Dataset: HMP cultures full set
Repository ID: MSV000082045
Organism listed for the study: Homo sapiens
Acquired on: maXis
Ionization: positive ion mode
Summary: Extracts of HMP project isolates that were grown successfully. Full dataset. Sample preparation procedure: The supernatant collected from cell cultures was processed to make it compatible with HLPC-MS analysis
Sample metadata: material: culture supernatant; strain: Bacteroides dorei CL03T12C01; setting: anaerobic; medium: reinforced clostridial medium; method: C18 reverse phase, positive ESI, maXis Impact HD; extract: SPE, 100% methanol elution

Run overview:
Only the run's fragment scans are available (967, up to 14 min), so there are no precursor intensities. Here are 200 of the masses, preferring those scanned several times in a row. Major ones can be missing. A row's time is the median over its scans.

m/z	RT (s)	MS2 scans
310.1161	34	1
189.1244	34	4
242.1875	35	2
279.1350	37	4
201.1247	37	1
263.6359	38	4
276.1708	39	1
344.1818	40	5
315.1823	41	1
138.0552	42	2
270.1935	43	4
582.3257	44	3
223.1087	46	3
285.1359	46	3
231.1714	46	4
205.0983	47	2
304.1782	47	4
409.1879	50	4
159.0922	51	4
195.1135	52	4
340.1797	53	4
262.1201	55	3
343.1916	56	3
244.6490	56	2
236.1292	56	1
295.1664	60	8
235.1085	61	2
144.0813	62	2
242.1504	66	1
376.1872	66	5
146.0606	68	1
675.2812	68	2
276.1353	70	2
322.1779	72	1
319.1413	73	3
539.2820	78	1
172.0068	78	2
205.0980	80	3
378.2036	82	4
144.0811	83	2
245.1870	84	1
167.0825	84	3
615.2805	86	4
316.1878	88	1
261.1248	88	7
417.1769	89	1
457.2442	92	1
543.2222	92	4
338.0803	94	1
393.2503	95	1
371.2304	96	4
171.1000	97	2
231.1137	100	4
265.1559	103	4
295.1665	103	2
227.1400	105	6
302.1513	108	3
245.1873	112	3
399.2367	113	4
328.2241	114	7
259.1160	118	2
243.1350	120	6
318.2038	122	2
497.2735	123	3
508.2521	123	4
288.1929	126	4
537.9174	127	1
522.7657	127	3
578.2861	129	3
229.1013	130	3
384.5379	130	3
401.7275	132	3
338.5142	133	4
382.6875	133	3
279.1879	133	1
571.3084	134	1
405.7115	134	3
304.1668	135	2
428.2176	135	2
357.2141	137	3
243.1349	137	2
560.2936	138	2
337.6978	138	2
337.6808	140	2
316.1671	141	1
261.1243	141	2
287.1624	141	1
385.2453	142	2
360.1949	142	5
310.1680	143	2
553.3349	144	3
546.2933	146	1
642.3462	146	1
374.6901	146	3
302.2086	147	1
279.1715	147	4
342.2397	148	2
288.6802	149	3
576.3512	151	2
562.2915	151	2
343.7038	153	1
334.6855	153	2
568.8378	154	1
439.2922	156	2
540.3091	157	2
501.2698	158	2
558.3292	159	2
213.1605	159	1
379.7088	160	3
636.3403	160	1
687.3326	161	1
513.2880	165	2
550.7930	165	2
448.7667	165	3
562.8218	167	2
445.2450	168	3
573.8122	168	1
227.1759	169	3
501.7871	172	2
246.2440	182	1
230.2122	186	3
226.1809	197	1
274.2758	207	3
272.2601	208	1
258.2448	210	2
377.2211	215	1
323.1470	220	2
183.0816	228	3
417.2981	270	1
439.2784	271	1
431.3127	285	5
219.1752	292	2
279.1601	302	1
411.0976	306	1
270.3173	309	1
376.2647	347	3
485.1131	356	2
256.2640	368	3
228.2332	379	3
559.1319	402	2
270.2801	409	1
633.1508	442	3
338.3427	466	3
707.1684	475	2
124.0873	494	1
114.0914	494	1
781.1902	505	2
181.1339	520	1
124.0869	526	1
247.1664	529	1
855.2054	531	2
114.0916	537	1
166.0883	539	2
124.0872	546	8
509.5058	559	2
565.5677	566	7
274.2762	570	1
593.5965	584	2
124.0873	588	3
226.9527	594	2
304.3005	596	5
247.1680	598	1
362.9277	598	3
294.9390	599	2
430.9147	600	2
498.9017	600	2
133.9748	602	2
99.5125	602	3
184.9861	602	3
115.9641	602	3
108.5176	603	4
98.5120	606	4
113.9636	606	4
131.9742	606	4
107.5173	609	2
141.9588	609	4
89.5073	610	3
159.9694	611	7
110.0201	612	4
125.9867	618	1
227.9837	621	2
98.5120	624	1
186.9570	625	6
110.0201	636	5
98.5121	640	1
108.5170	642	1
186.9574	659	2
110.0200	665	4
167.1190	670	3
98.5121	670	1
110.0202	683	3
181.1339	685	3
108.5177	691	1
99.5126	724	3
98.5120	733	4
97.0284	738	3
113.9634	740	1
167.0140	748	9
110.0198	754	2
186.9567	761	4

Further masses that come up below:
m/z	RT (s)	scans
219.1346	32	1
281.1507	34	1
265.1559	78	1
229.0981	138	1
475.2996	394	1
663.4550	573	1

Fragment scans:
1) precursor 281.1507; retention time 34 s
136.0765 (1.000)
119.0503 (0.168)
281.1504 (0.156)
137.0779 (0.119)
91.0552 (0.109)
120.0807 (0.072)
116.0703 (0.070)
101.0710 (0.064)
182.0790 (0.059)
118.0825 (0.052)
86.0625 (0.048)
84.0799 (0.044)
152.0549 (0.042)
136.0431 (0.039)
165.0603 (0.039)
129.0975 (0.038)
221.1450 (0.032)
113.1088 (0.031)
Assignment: C14H20N2O4, [M+H]+: Tyrosyl-Valine or an isomer (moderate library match). CC(C)C(NC(=O)C(N)Cc1ccc(O)cc1)C(=O)O.
Peaks:
281.1504 C14H21N2O4+ precursor
136.0765 C8H10NO+
120.0807 C8H10N+
119.0503 C8H7O+
116.0703 C5H10NO2+
91.0552 C7H7+
84.0799 C5H10N+

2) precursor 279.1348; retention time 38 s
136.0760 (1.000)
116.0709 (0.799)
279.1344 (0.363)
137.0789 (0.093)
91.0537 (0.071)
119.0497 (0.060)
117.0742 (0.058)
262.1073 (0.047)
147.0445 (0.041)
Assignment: [M+H]+, C14H18N2O4, NC(Cc1ccc(O)cc1)C(=O)N1CCCC1C(=O)O, tyrosyl-proline [level 2]. (Organic acids and derivatives / Carboxylic acids and derivatives).
Peaks:
279.1344 C14H19N2O4+ precursor
262.1073 C14H16NO4+ (NH3 lost)
147.0445 C9H7O2+
136.0760 C8H10NO+ tyrosine immonium
119.0497 C8H7O+
116.0709 C5H10NO2+ (piece *N1CCCC1C(=O)O)
91.0537 C7H7+ benzyl/tropylium

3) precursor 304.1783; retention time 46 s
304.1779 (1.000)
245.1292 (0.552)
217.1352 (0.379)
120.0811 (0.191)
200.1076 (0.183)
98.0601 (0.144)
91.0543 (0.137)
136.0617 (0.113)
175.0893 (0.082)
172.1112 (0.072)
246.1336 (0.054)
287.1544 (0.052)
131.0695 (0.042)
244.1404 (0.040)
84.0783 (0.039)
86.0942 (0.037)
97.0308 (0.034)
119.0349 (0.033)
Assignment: Likely N=C(N)NCCCC1NC(=O)C(Cc2ccccc2)NC1=O or a close isomer (C15H21N5O2, [M+H]+). Likely class: Carboxylic acids and derivatives.
Peaks:
304.1779 C15H22N5O2+ precursor
245.1292 C14H17N2O2+ (CH5N3 lost)
217.1352 C13H17N2O+ (C2H5N3O lost)
200.1076 C13H14NO+
172.1112 C12H14N+
136.0617 C5H6N5+
120.0811 C8H10N+
119.0349 C5H3N4+
98.0601 C5H8NO+
91.0543 C7H7+

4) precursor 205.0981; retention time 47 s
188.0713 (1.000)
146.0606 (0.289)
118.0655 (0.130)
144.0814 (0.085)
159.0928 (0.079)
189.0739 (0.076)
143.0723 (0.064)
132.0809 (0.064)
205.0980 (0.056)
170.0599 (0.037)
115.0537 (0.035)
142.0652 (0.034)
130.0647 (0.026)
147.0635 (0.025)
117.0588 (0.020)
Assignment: C11H12N2O2, seen as [M+H]+. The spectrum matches Tryptophan, c12ccccc1c(CC(N)C(=O)O)c[nH]2 (MSI level 2). The spectrum does not separate it from O=C(O)CNCc1c[nH]c2ccccc12. Class: Organoheterocyclic compounds / Indoles and derivatives.
Peaks:
205.0980 C11H13N2O2+ precursor
188.0713 C11H10NO2+ (NH3 lost)
170.0599 C11H8NO+ (H2O + NH3 lost)
159.0928 C10H11N2+ (CH2O2 lost)
146.0606 C9H8NO+ (C2H5NO lost)
144.0814 C10H10N+ (CH3NO2 lost)
142.0652 C10H8N+ (CH5NO2 lost)
132.0809 C9H10N+ (C2H3NO2 lost)
130.0647 C9H8N+ (C2H5NO2 lost)
118.0655 C8H8N+ (C3H5NO2 lost)
115.0537 C9H7+ (C2H6N2O2 lost)

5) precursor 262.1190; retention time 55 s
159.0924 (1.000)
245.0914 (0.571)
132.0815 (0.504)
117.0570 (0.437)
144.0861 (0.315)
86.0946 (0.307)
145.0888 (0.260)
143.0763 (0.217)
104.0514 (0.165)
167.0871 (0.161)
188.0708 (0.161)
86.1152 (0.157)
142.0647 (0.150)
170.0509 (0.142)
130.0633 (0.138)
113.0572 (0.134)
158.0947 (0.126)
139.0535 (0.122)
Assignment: Likely Trp-gly, NC(Cc1c[nH]c2ccccc12)C(=O)NCC(=O)O or a close isomer (C13H15N3O3, [M+H]+). Likely class: Carboxylic acids and derivatives.
Possible structures for C13H15N3O3 [M+H]+ (probability):
Trp-gly, NC(Cc1c[nH]c2ccccc12)C(=O)NCC(=O)O, p=43%
Glycyl-tryptophan, NCC(=O)NC(Cc1c[nH]c2ccccc12)C(=O)O, p=9%
other, p=48%
Peaks:
245.0914 C13H13N2O3+ (NH3 lost)
188.0708 C11H10NO2+ (C2H6N2O lost)
159.0924 C10H11N2+
145.0888 C10H11N+•
142.0647 C10H8N+
139.0535 C11H7+
132.0815 C9H10N+
117.0570 C8H7N+•

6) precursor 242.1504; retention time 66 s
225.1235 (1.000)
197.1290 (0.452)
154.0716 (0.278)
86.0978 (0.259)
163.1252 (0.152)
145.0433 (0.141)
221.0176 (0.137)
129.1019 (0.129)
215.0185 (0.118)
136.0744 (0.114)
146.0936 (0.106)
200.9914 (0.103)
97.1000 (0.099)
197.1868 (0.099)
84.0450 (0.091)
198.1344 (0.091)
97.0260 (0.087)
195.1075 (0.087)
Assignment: [M+H]+ of C11H19N3O3; a weak lead is CC(C)CC1NC(=O)C(CCC(N)=O)NC1=O or something close to it. Likely class: Carboxylic acids and derivatives. This scan alone may not settle the call.
Peaks:
225.1235 C11H17N2O3+ (NH3 lost)
197.1290 C10H17N2O2+ (CH3NO lost)
129.1019 C6H13N2O+
84.0450 C4H6NO+

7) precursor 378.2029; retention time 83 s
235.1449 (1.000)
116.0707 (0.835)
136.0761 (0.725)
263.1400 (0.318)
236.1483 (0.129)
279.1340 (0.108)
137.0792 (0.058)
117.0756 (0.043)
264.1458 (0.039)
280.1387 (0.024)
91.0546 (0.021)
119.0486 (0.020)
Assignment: Likely Tyr-Val-Pro, CC(C)C(NC(=O)C(N)Cc1ccc(O)cc1)C(=O)N1CCCC1C(=O)O or a close isomer (C19H27N3O5, [M+H]+). Likely class: Carboxylic acids and derivatives.
Peaks:
279.1340 C14H19N2O4+ (C5H9NO lost)
263.1400 C14H19N2O3+
235.1449 C13H19N2O2+
136.0761 C8H10NO+
116.0707 C5H10NO2+

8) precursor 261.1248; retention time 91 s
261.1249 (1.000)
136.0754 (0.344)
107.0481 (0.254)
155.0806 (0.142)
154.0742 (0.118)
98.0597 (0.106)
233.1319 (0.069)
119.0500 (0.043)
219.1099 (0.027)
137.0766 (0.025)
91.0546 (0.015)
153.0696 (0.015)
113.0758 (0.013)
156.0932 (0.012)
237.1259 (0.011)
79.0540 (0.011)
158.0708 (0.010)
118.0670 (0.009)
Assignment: Formula C14H16N2O3, ion [M+H]+. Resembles cyclo(tyrosyl-prolyl) (O=C1C(Cc2ccc(O)cc2)N=C(O)C2CCCN12) but not peak for peak; possibly an isomer.
Peaks:
261.1249 C14H17N2O3+ precursor
155.0806 C7H11N2O2+
154.0742 C7H10N2O2+•
153.0696 C12H9+
136.0754 C8H10NO+
119.0500 C8H7O+
107.0481 C7H7O+
98.0597 C5H8NO+
91.0546 C7H7+
79.0540 C6H7+

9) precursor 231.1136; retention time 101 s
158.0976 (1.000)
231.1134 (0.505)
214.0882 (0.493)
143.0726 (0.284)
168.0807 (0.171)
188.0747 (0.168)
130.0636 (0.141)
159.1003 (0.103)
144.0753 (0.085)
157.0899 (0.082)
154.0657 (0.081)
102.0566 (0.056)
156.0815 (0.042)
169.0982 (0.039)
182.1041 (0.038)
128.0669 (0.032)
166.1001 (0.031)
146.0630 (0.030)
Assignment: [M+H]+ of C13H14N2O2. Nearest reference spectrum Tetrahydroharman-3-carboxylic acid, CC1NC(C(=O)O)Cc2c1[nH]c1ccccc21; the fit is partial, so an isomer is as likely. Belongs to Alkaloids and derivatives > Harmala alkaloids.
Peaks:
231.1134 C13H15N2O2+ precursor
214.0882 C13H12NO2+ (NH3 lost)
168.0807 C12H10N+ (CH5NO2 lost)
158.0976 C11H12N+ (C2H3NO2 lost)
156.0815 C11H10N+ (C2H5NO2 lost)
154.0657 C11H8N+ (C2H7NO2 lost)
143.0726 C10H9N+•

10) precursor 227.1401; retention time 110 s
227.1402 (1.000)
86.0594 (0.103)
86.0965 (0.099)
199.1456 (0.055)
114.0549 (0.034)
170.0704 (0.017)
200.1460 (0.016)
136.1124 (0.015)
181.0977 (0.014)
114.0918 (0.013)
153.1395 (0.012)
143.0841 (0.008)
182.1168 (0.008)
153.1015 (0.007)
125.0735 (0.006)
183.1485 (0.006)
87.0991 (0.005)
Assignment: [M+H]+, C11H18N2O3, N12CC(O)CC1C(=O)NC(CC(C)C)C2=O, cyclo(L-Leu-L-4-Hyp) [level 2] A positional isomer or stereoisomer could give the same spectrum.
Peaks:
227.1402 C11H19N2O3+ precursor
199.1456 C10H19N2O2+ (CO lost)
183.1485 C10H19N2O+ (CO2 lost)
182.1168 C10H16NO2+ (CH3NO lost)
153.1395 C9H17N2+ (C2H2O3 lost)
136.1124 C9H14N+ (C2H5NO3 lost)
114.0918 C6H12NO+
114.0549 C5H8NO2+
86.0965 C5H12N+
86.0594 C4H8NO+

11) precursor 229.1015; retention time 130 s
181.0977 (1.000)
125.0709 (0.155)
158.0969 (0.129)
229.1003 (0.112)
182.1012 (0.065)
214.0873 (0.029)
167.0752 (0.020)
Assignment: [M+H]+ of C10H16N2O2S; a weak lead is cyclo(methionylpropyl), CSCCC1NC(=O)C2CCCN2C1=O or something close to it.
Peaks:
229.1003 C10H17N2O2S+ precursor
181.0977 C9H13N2O2+ (CH4S lost)
125.0709 C6H9N2O+

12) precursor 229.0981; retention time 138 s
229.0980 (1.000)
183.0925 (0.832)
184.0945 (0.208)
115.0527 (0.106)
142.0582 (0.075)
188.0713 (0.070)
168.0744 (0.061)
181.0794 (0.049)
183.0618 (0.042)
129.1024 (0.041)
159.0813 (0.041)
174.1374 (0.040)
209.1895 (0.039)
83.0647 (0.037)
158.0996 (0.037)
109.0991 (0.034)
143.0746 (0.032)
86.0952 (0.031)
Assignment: [M+H]+ of C13H12N2O2; best candidate, uncertain: CC1=NC(C(=O)O)Cc2c1[nH]c1ccccc21. This scan alone may not settle the call.
Possible structures for C13H12N2O2 [M+H]+ (probability):
CC1=NC(C(=O)O)Cc2c1[nH]c1ccccc21, p=66%
other, p=34%
Peaks:
229.0980 C13H13N2O2+ precursor
188.0713 C11H10NO2+ (C2H3N lost)
183.0925 C12H11N2+ (CH2O2 lost)
159.0813 C11H11O+ (C2H2N2O lost)

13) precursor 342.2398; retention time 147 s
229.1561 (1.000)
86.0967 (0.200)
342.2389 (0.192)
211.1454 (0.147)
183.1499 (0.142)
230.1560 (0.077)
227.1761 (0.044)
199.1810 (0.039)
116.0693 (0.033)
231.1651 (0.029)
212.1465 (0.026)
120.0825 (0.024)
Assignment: [M+H]+, C17H31N3O4, CCC(C)C(N)C(=O)N1CCCC1C(=O)NC(C(=O)O)C(C)CC, diprotin A [level 2] Isomers are not excluded.
Peaks:
342.2389 C17H32N3O4+ precursor
229.1561 C11H21N2O3+
211.1454 C11H19N2O2+
183.1499 C10H19N2O+
86.0967 C5H12N+

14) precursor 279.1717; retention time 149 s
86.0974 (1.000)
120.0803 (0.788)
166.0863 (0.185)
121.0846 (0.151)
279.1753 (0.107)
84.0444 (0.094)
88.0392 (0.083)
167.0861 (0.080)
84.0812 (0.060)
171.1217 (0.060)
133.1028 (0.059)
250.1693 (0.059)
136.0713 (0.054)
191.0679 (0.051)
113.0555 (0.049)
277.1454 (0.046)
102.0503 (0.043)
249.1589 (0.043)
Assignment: [M+H]+ of C15H22N2O3; a weak lead is H-Leu-Phe-OH, CC(C)CC(N)C(=O)NC(Cc1ccccc1)C(=O)O or something close to it.
Possible structures for C15H22N2O3 [M+H]+ (probability):
H-Leu-Phe-OH, CC(C)CC(N)C(=O)NC(Cc1ccccc1)C(=O)O, p=49%
H-Ile-Phe, CCC(C)C(N)C(=O)NC(Cc1ccccc1)C(=O)O, p=6%
other, p=45%
Peaks:
249.1589 C14H21N2O2+ (CH2O lost)
167.0861 C13H11+
166.0863 C9H12NO2+
120.0803 C8H10N+
88.0392 C3H6NO2+
86.0974 C5H12N+
84.0812 C5H10N+
84.0444 C4H6NO+

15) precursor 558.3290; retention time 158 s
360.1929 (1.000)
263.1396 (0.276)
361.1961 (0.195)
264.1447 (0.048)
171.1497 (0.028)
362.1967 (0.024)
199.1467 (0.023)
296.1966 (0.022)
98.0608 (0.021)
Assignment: Likely CC(C)C(N)C(=O)NC(C(=O)N1CCCC1C(=O)N1CCCC1C(=O)NC(Cc1ccccc1)C(=O)O)C(C)C or a close isomer (C29H43N5O6, [M+H]+). Likely class: Polypeptides.
Peaks:
360.1929 C19H26N3O4+
263.1396 C14H19N2O3+

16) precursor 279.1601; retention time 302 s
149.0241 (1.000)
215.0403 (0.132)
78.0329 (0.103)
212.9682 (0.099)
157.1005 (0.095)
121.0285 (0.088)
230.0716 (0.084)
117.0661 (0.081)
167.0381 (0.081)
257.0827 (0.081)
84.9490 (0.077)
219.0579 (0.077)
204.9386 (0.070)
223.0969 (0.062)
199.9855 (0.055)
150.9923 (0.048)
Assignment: [M+H]+ of C16H22O4; a weak lead is Diisobutyl phthalate, CC(C)COC(=O)c1ccccc1C(=O)OCC(C)C or something close to it. Likely class: Benzene and substituted derivatives.
Possible structures for C16H22O4 [M+H]+ (probability):
Diisobutyl phthalate, CC(C)COC(=O)c1ccccc1C(=O)OCC(C)C, p=14%
Dibutyl terephthalate, CCCCOC(=O)c1ccc(C(=O)OCCCC)cc1, p=5%
other, p=81%
Peaks:
223.0969 C12H15O4+ (C4H8 lost)
157.1005 C12H13+
149.0241 C8H5O3+
121.0285 C7H5O2+

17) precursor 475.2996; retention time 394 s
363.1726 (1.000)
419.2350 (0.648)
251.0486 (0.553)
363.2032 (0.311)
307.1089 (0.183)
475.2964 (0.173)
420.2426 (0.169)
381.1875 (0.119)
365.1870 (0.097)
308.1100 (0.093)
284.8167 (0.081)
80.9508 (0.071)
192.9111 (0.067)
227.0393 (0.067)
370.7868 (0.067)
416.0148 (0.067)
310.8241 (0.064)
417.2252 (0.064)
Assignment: [M+H]+ of C28H43O4P; best candidate, uncertain: bis(2,4-ditert-butylphenyl) hydrogen phosphate, CC(C)(C)c1ccc(OP(=O)(O)Oc2ccc(C(C)(C)C)cc2C(C)(C)C)c(C(C)(C)C)c1. This scan alone may not settle the call.
Possible structures for C28H43O4P [M+H]+ (probability):
bis(2,4-ditert-butylphenyl) hydrogen phosphate, CC(C)(C)c1ccc(OP(=O)(O)Oc2ccc(C(C)(C)C)cc2C(C)(C)C)c(C(C)(C)C)c1, p=52%
bis(3,5-ditert-butylphenyl) hydrogen phosphate, CC(C)(C)c1cc(OP(=O)(O)Oc2cc(C(C)(C)C)cc(C(C)(C)C)c2)cc(C(C)(C)C)c1, p=3%
other, p=45%
Peaks:
475.2964 C28H44O4P+ precursor
420.2426 C24H37O4P+•
419.2350 C24H36O4P+ (C4H8 lost)
365.1870 C20H30O4P+
363.1726 C20H28O4P+
307.1089 C16H20O4P+

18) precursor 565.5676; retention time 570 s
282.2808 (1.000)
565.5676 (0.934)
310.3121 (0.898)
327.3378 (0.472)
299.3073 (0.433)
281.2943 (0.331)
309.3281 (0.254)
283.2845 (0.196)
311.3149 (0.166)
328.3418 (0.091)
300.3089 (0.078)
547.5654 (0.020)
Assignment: Likely N-[2-(hexadecanoylamino)ethyl]octadecanamide, CCCCCCCCCCCCCCCCCC(=O)NCCNC(=O)CCCCCCCCCCCCCCC or a close isomer (C36H72N2O2, [M+H]+). Likely class: Fatty Acyls.
Peaks:
565.5676 C36H73N2O2+ precursor
327.3378 C20H43N2O+
310.3121 C20H40NO+
309.3281 C20H41N2+
299.3073 C18H39N2O+
282.2808 C18H36NO+
281.2943 C18H37N2+

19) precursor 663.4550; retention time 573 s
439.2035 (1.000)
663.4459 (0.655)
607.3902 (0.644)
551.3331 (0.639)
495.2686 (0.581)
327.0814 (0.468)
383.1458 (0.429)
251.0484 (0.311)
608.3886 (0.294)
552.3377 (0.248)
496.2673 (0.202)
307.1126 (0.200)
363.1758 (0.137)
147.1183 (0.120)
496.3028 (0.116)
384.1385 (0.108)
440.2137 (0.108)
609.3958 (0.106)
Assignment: Tentative: Tris(2,4-di-tert-butylphenyl)phosphate (C42H63O4P, [M+H]+), c1(OP(=O)(Oc2ccc(C(C)(C)C)cc2C(C)(C)C)Oc2ccc(C(C)(C)C)cc2C(C)(C)C)ccc(C(C)(C)C)cc1C(C)(C)C, or a close isomer. Compound class: Organic phosphoric acids and derivatives.
Peaks:
607.3902 C38H56O4P+ (C4H8 lost)
551.3331 C34H48O4P+
495.2686 C30H40O4P+
439.2035 C26H32O4P+

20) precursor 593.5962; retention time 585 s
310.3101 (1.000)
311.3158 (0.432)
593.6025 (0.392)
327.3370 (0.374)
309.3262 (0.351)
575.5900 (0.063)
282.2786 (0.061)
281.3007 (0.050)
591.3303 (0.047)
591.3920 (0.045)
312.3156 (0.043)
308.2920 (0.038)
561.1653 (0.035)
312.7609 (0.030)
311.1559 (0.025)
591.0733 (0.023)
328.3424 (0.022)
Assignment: Likely CCCCCCCCCCCCCCCCCC(=O)NCCNC(=O)CCCCCCCCCCCCCCCCC or a close isomer (C38H76N2O2, [M+H]+). Likely class: Fatty Acyls.
Peaks:
593.6025 C38H77N2O2+ precursor
575.5900 C38H75N2O+ (H2O lost)
327.3370 C20H43N2O+
310.3101 C20H40NO+
309.3262 C20H41N2+
282.2786 C18H36NO+

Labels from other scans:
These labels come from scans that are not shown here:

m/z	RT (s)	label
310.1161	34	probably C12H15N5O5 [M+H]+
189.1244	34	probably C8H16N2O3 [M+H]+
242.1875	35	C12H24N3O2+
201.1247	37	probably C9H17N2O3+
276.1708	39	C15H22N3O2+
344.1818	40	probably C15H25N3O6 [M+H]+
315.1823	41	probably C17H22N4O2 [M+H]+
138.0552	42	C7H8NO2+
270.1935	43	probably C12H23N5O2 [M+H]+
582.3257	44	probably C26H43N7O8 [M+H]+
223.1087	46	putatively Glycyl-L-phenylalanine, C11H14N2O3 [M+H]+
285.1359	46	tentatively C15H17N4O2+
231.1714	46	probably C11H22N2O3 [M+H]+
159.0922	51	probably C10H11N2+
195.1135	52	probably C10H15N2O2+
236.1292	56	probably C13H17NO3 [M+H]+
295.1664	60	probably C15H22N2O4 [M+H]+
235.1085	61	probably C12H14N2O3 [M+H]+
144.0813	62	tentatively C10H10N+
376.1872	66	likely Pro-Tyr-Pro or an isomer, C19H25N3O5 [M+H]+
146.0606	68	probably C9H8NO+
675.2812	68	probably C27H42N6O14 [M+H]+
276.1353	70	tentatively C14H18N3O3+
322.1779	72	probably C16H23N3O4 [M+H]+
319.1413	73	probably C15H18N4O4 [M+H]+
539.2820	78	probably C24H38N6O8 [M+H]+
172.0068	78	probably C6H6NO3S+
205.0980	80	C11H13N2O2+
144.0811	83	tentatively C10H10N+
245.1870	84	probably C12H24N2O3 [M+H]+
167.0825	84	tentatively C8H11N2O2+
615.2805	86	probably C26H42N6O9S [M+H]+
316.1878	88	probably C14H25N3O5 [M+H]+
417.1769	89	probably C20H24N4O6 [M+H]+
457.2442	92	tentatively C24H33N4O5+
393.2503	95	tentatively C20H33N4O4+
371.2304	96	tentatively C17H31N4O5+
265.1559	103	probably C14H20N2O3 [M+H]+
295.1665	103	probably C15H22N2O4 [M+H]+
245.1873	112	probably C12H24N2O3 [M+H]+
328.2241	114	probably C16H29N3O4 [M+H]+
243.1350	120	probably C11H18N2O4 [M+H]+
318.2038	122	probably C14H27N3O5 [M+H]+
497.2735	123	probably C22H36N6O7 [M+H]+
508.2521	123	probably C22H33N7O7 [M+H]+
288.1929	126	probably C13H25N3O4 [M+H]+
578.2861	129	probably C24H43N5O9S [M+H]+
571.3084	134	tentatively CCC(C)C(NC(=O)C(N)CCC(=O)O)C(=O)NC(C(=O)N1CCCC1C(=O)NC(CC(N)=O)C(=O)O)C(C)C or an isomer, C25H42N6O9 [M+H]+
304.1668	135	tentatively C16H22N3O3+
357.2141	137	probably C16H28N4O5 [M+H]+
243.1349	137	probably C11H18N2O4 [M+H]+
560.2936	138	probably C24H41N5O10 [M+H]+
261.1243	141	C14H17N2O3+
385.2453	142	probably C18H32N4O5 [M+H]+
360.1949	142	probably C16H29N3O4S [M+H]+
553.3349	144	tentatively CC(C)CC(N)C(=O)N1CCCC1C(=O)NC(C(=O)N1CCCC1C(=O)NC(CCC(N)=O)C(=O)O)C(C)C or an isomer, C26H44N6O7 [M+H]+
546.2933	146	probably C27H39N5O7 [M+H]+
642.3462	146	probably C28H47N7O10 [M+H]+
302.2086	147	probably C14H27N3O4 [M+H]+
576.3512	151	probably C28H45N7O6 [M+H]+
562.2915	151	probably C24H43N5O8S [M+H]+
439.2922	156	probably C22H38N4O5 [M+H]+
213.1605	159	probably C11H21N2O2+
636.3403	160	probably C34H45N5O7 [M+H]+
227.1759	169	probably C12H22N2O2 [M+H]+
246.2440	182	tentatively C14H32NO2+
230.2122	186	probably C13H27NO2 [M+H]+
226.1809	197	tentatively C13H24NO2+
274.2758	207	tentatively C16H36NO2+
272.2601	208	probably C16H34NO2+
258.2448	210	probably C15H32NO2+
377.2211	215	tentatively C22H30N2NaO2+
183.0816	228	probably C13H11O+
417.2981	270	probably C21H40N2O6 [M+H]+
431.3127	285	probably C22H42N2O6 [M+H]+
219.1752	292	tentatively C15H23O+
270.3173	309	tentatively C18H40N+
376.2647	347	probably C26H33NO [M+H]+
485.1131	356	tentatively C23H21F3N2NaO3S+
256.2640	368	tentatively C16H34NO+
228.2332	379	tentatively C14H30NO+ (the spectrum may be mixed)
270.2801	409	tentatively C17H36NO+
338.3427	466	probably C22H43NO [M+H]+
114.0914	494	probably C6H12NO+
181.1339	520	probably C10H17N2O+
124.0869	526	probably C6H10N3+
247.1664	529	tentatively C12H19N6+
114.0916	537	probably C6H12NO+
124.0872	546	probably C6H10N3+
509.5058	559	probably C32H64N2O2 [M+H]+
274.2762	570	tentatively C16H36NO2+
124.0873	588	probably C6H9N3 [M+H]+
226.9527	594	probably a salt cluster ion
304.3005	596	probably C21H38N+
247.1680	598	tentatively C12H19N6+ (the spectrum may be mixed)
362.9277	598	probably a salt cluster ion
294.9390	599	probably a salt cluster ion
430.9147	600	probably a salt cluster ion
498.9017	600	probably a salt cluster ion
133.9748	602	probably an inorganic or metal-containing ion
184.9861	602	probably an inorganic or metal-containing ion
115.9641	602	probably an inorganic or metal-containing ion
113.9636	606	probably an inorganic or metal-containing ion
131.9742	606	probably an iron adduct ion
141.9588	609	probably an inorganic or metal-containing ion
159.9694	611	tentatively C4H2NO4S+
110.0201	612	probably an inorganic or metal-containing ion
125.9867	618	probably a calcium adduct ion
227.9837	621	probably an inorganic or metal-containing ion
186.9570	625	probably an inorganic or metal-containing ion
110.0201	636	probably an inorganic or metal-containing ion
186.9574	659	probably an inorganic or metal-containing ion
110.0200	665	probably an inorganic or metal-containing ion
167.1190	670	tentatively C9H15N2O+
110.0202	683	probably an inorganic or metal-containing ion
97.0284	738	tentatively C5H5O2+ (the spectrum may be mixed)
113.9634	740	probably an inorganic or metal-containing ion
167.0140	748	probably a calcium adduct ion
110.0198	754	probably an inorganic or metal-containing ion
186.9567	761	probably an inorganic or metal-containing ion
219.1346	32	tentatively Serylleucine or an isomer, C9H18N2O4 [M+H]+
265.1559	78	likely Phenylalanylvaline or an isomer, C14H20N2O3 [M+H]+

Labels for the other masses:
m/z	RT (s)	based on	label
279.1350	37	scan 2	putatively tyrosyl-proline, C14H18N2O4 [M+H]+
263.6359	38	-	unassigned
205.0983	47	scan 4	putatively Tryptophan or an isomer, C11H12N2O2 [M+H]+
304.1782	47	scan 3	likely N=C(N)NCCCC1NC(=O)C(Cc2ccccc2)NC1=O or an isomer, C15H21N5O2 [M+H]+
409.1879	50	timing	probably [2M+H]+ of the molecule that gives 205.0983 (putatively Tryptophan or an isomer)
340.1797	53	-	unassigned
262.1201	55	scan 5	likely Trp-gly or an isomer, C13H15N3O3 [M+H]+
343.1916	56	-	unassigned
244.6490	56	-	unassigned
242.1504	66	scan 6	tentatively CC(C)CC1NC(=O)C(CCC(N)=O)NC1=O or an isomer, C11H19N3O3 [M+H]+
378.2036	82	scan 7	likely Tyr-Val-Pro or an isomer, C19H27N3O5 [M+H]+
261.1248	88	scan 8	tentatively cyclo(tyrosyl-prolyl) or an isomer, C14H16N2O3 [M+H]+
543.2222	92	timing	probably [2M+Na]+ of the molecule that gives 261.1248 (tentatively cyclo(tyrosyl-prolyl) or an isomer)
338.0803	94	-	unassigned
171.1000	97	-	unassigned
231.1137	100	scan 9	tentatively Tetrahydroharman-3-carboxylic acid or an isomer, C13H14N2O2 [M+H]+
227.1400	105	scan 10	putatively cyclo(L-Leu-L-4-Hyp) or an isomer, C11H18N2O3 [M+H]+
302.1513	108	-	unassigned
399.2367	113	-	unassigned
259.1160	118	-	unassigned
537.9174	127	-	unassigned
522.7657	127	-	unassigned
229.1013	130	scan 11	tentatively cyclo(methionylpropyl) or an isomer, C10H16N2O2S [M+H]+
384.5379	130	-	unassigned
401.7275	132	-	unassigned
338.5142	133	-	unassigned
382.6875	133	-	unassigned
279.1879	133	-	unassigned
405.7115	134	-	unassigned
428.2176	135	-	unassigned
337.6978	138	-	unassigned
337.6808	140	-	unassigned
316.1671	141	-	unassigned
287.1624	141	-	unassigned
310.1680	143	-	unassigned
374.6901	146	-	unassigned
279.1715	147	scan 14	tentatively H-Leu-Phe-OH or an isomer, C15H22N2O3 [M+H]+
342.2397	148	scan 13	putatively diprotin A or an isomer, C17H31N3O4 [M+H]+
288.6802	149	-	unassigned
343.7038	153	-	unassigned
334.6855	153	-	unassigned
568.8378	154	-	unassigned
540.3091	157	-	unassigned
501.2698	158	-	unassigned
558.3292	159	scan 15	likely CC(C)C(N)C(=O)NC(C(=O)N1CCCC1C(=O)N1CCCC1C(=O)NC(Cc1ccccc1)C(=O)O)C(C)C or an isomer, C29H43N5O6 [M+H]+
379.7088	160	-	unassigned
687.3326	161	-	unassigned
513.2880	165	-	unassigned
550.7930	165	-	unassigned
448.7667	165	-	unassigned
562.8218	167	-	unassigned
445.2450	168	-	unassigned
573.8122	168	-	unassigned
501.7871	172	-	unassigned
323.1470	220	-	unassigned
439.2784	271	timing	probably [M+Na]+ of the molecule that gives 417.2981 (C21H40N2O6)
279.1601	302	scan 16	tentatively Diisobutyl phthalate or an isomer, C16H22O4 [M+H]+, usually a lab contaminant
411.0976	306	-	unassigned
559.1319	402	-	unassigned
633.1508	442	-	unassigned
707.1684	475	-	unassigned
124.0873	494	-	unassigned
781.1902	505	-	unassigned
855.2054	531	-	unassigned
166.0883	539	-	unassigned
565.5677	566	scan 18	likely N-[2-(hexadecanoylamino)ethyl]octadecanamide or an isomer, C36H72N2O2 [M+H]+, usually a lab contaminant
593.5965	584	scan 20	likely CCCCCCCCCCCCCCCCCC(=O)NCCNC(=O)CCCCCCCCCCCCCCCCC or an isomer, C38H76N2O2 [M+H]+, usually a lab contaminant
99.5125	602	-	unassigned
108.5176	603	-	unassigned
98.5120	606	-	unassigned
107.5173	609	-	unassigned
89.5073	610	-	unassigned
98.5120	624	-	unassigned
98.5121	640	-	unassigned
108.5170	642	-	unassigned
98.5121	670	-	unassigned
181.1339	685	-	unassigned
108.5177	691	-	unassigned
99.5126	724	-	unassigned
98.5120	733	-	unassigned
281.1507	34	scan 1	tentatively Tyrosyl-Valine or an isomer, C14H20N2O4 [M+H]+
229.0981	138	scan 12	tentatively CC1=NC(C(=O)O)Cc2c1[nH]c1ccccc21, C13H12N2O2 [M+H]+
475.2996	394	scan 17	tentatively bis(2,4-ditert-butylphenyl) hydrogen phosphate, C28H43O4P [M+H]+, usually a lab contaminant
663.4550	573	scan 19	tentatively Tris(2,4-di-tert-butylphenyl)phosphate or an isomer, C42H63O4P [M+H]+, usually a lab contaminant

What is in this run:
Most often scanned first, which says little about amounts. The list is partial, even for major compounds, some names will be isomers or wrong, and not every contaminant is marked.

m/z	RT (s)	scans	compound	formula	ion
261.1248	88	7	tentatively cyclo(tyrosyl-prolyl) or an isomer	C14H16N2O3	[M+H]+
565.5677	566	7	likely N-[2-(hexadecanoylamino)ethyl]octadecanamide or an isomer, usually a lab contaminant	C36H72N2O2	[M+H]+
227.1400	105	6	putatively cyclo(L-Leu-L-4-Hyp) or an isomer	C11H18N2O3	[M+H]+
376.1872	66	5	likely Pro-Tyr-Pro or an isomer	C19H25N3O5	[M+H]+
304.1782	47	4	likely N=C(N)NCCCC1NC(=O)C(Cc2ccccc2)NC1=O or an isomer	C15H21N5O2	[M+H]+
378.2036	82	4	likely Tyr-Val-Pro or an isomer	C19H27N3O5	[M+H]+
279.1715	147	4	tentatively H-Leu-Phe-OH or an isomer	C15H22N2O3	[M+H]+
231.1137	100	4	tentatively Tetrahydroharman-3-carboxylic acid or an isomer	C13H14N2O2	[M+H]+
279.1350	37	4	putatively tyrosyl-proline	C14H18N2O4	[M+H]+
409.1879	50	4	putatively Tryptophan or an isomer	C11H12N2O2	probably [2M+H]+
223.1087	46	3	putatively Glycyl-L-phenylalanine	C11H14N2O3	[M+H]+
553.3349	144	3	tentatively CC(C)CC(N)C(=O)N1CCCC1C(=O)NC(C(=O)N1CCCC1C(=O)NC(CCC(N)=O)C(=O)O)C(C)C or an isomer	C26H44N6O7	[M+H]+
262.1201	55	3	likely Trp-gly or an isomer	C13H15N3O3	[M+H]+
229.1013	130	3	tentatively cyclo(methionylpropyl) or an isomer	C10H16N2O2S	[M+H]+
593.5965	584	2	likely CCCCCCCCCCCCCCCCCC(=O)NCCNC(=O)CCCCCCCCCCCCCCCCC or an isomer, usually a lab contaminant	C38H76N2O2	[M+H]+
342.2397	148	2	putatively diprotin A or an isomer	C17H31N3O4	[M+H]+
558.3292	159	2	likely CC(C)C(N)C(=O)NC(C(=O)N1CCCC1C(=O)N1CCCC1C(=O)NC(Cc1ccccc1)C(=O)O)C(C)C or an isomer	C29H43N5O6	[M+H]+
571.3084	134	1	tentatively CCC(C)C(NC(=O)C(N)CCC(=O)O)C(=O)NC(C(=O)N1CCCC1C(=O)NC(CC(N)=O)C(=O)O)C(C)C or an isomer	C25H42N6O9	[M+H]+
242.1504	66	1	tentatively CC(C)CC1NC(=O)C(CCC(N)=O)NC1=O or an isomer	C11H19N3O3	[M+H]+
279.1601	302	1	tentatively Diisobutyl phthalate or an isomer, usually a lab contaminant	C16H22O4	[M+H]+
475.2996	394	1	tentatively bis(2,4-ditert-butylphenyl) hydrogen phosphate, usually a lab contaminant	C28H43O4P	[M+H]+
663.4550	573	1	tentatively Tris(2,4-di-tert-butylphenyl)phosphate or an isomer, usually a lab contaminant	C42H63O4P	[M+H]+
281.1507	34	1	tentatively Tyrosyl-Valine or an isomer	C14H20N2O4	[M+H]+
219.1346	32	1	tentatively Serylleucine or an isomer	C9H18N2O4	[M+H]+
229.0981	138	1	tentatively CC1=NC(C(=O)O)Cc2c1[nH]c1ccccc21	C13H12N2O2	[M+H]+
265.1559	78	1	likely Phenylalanylvaline or an isomer	C14H20N2O3	[M+H]+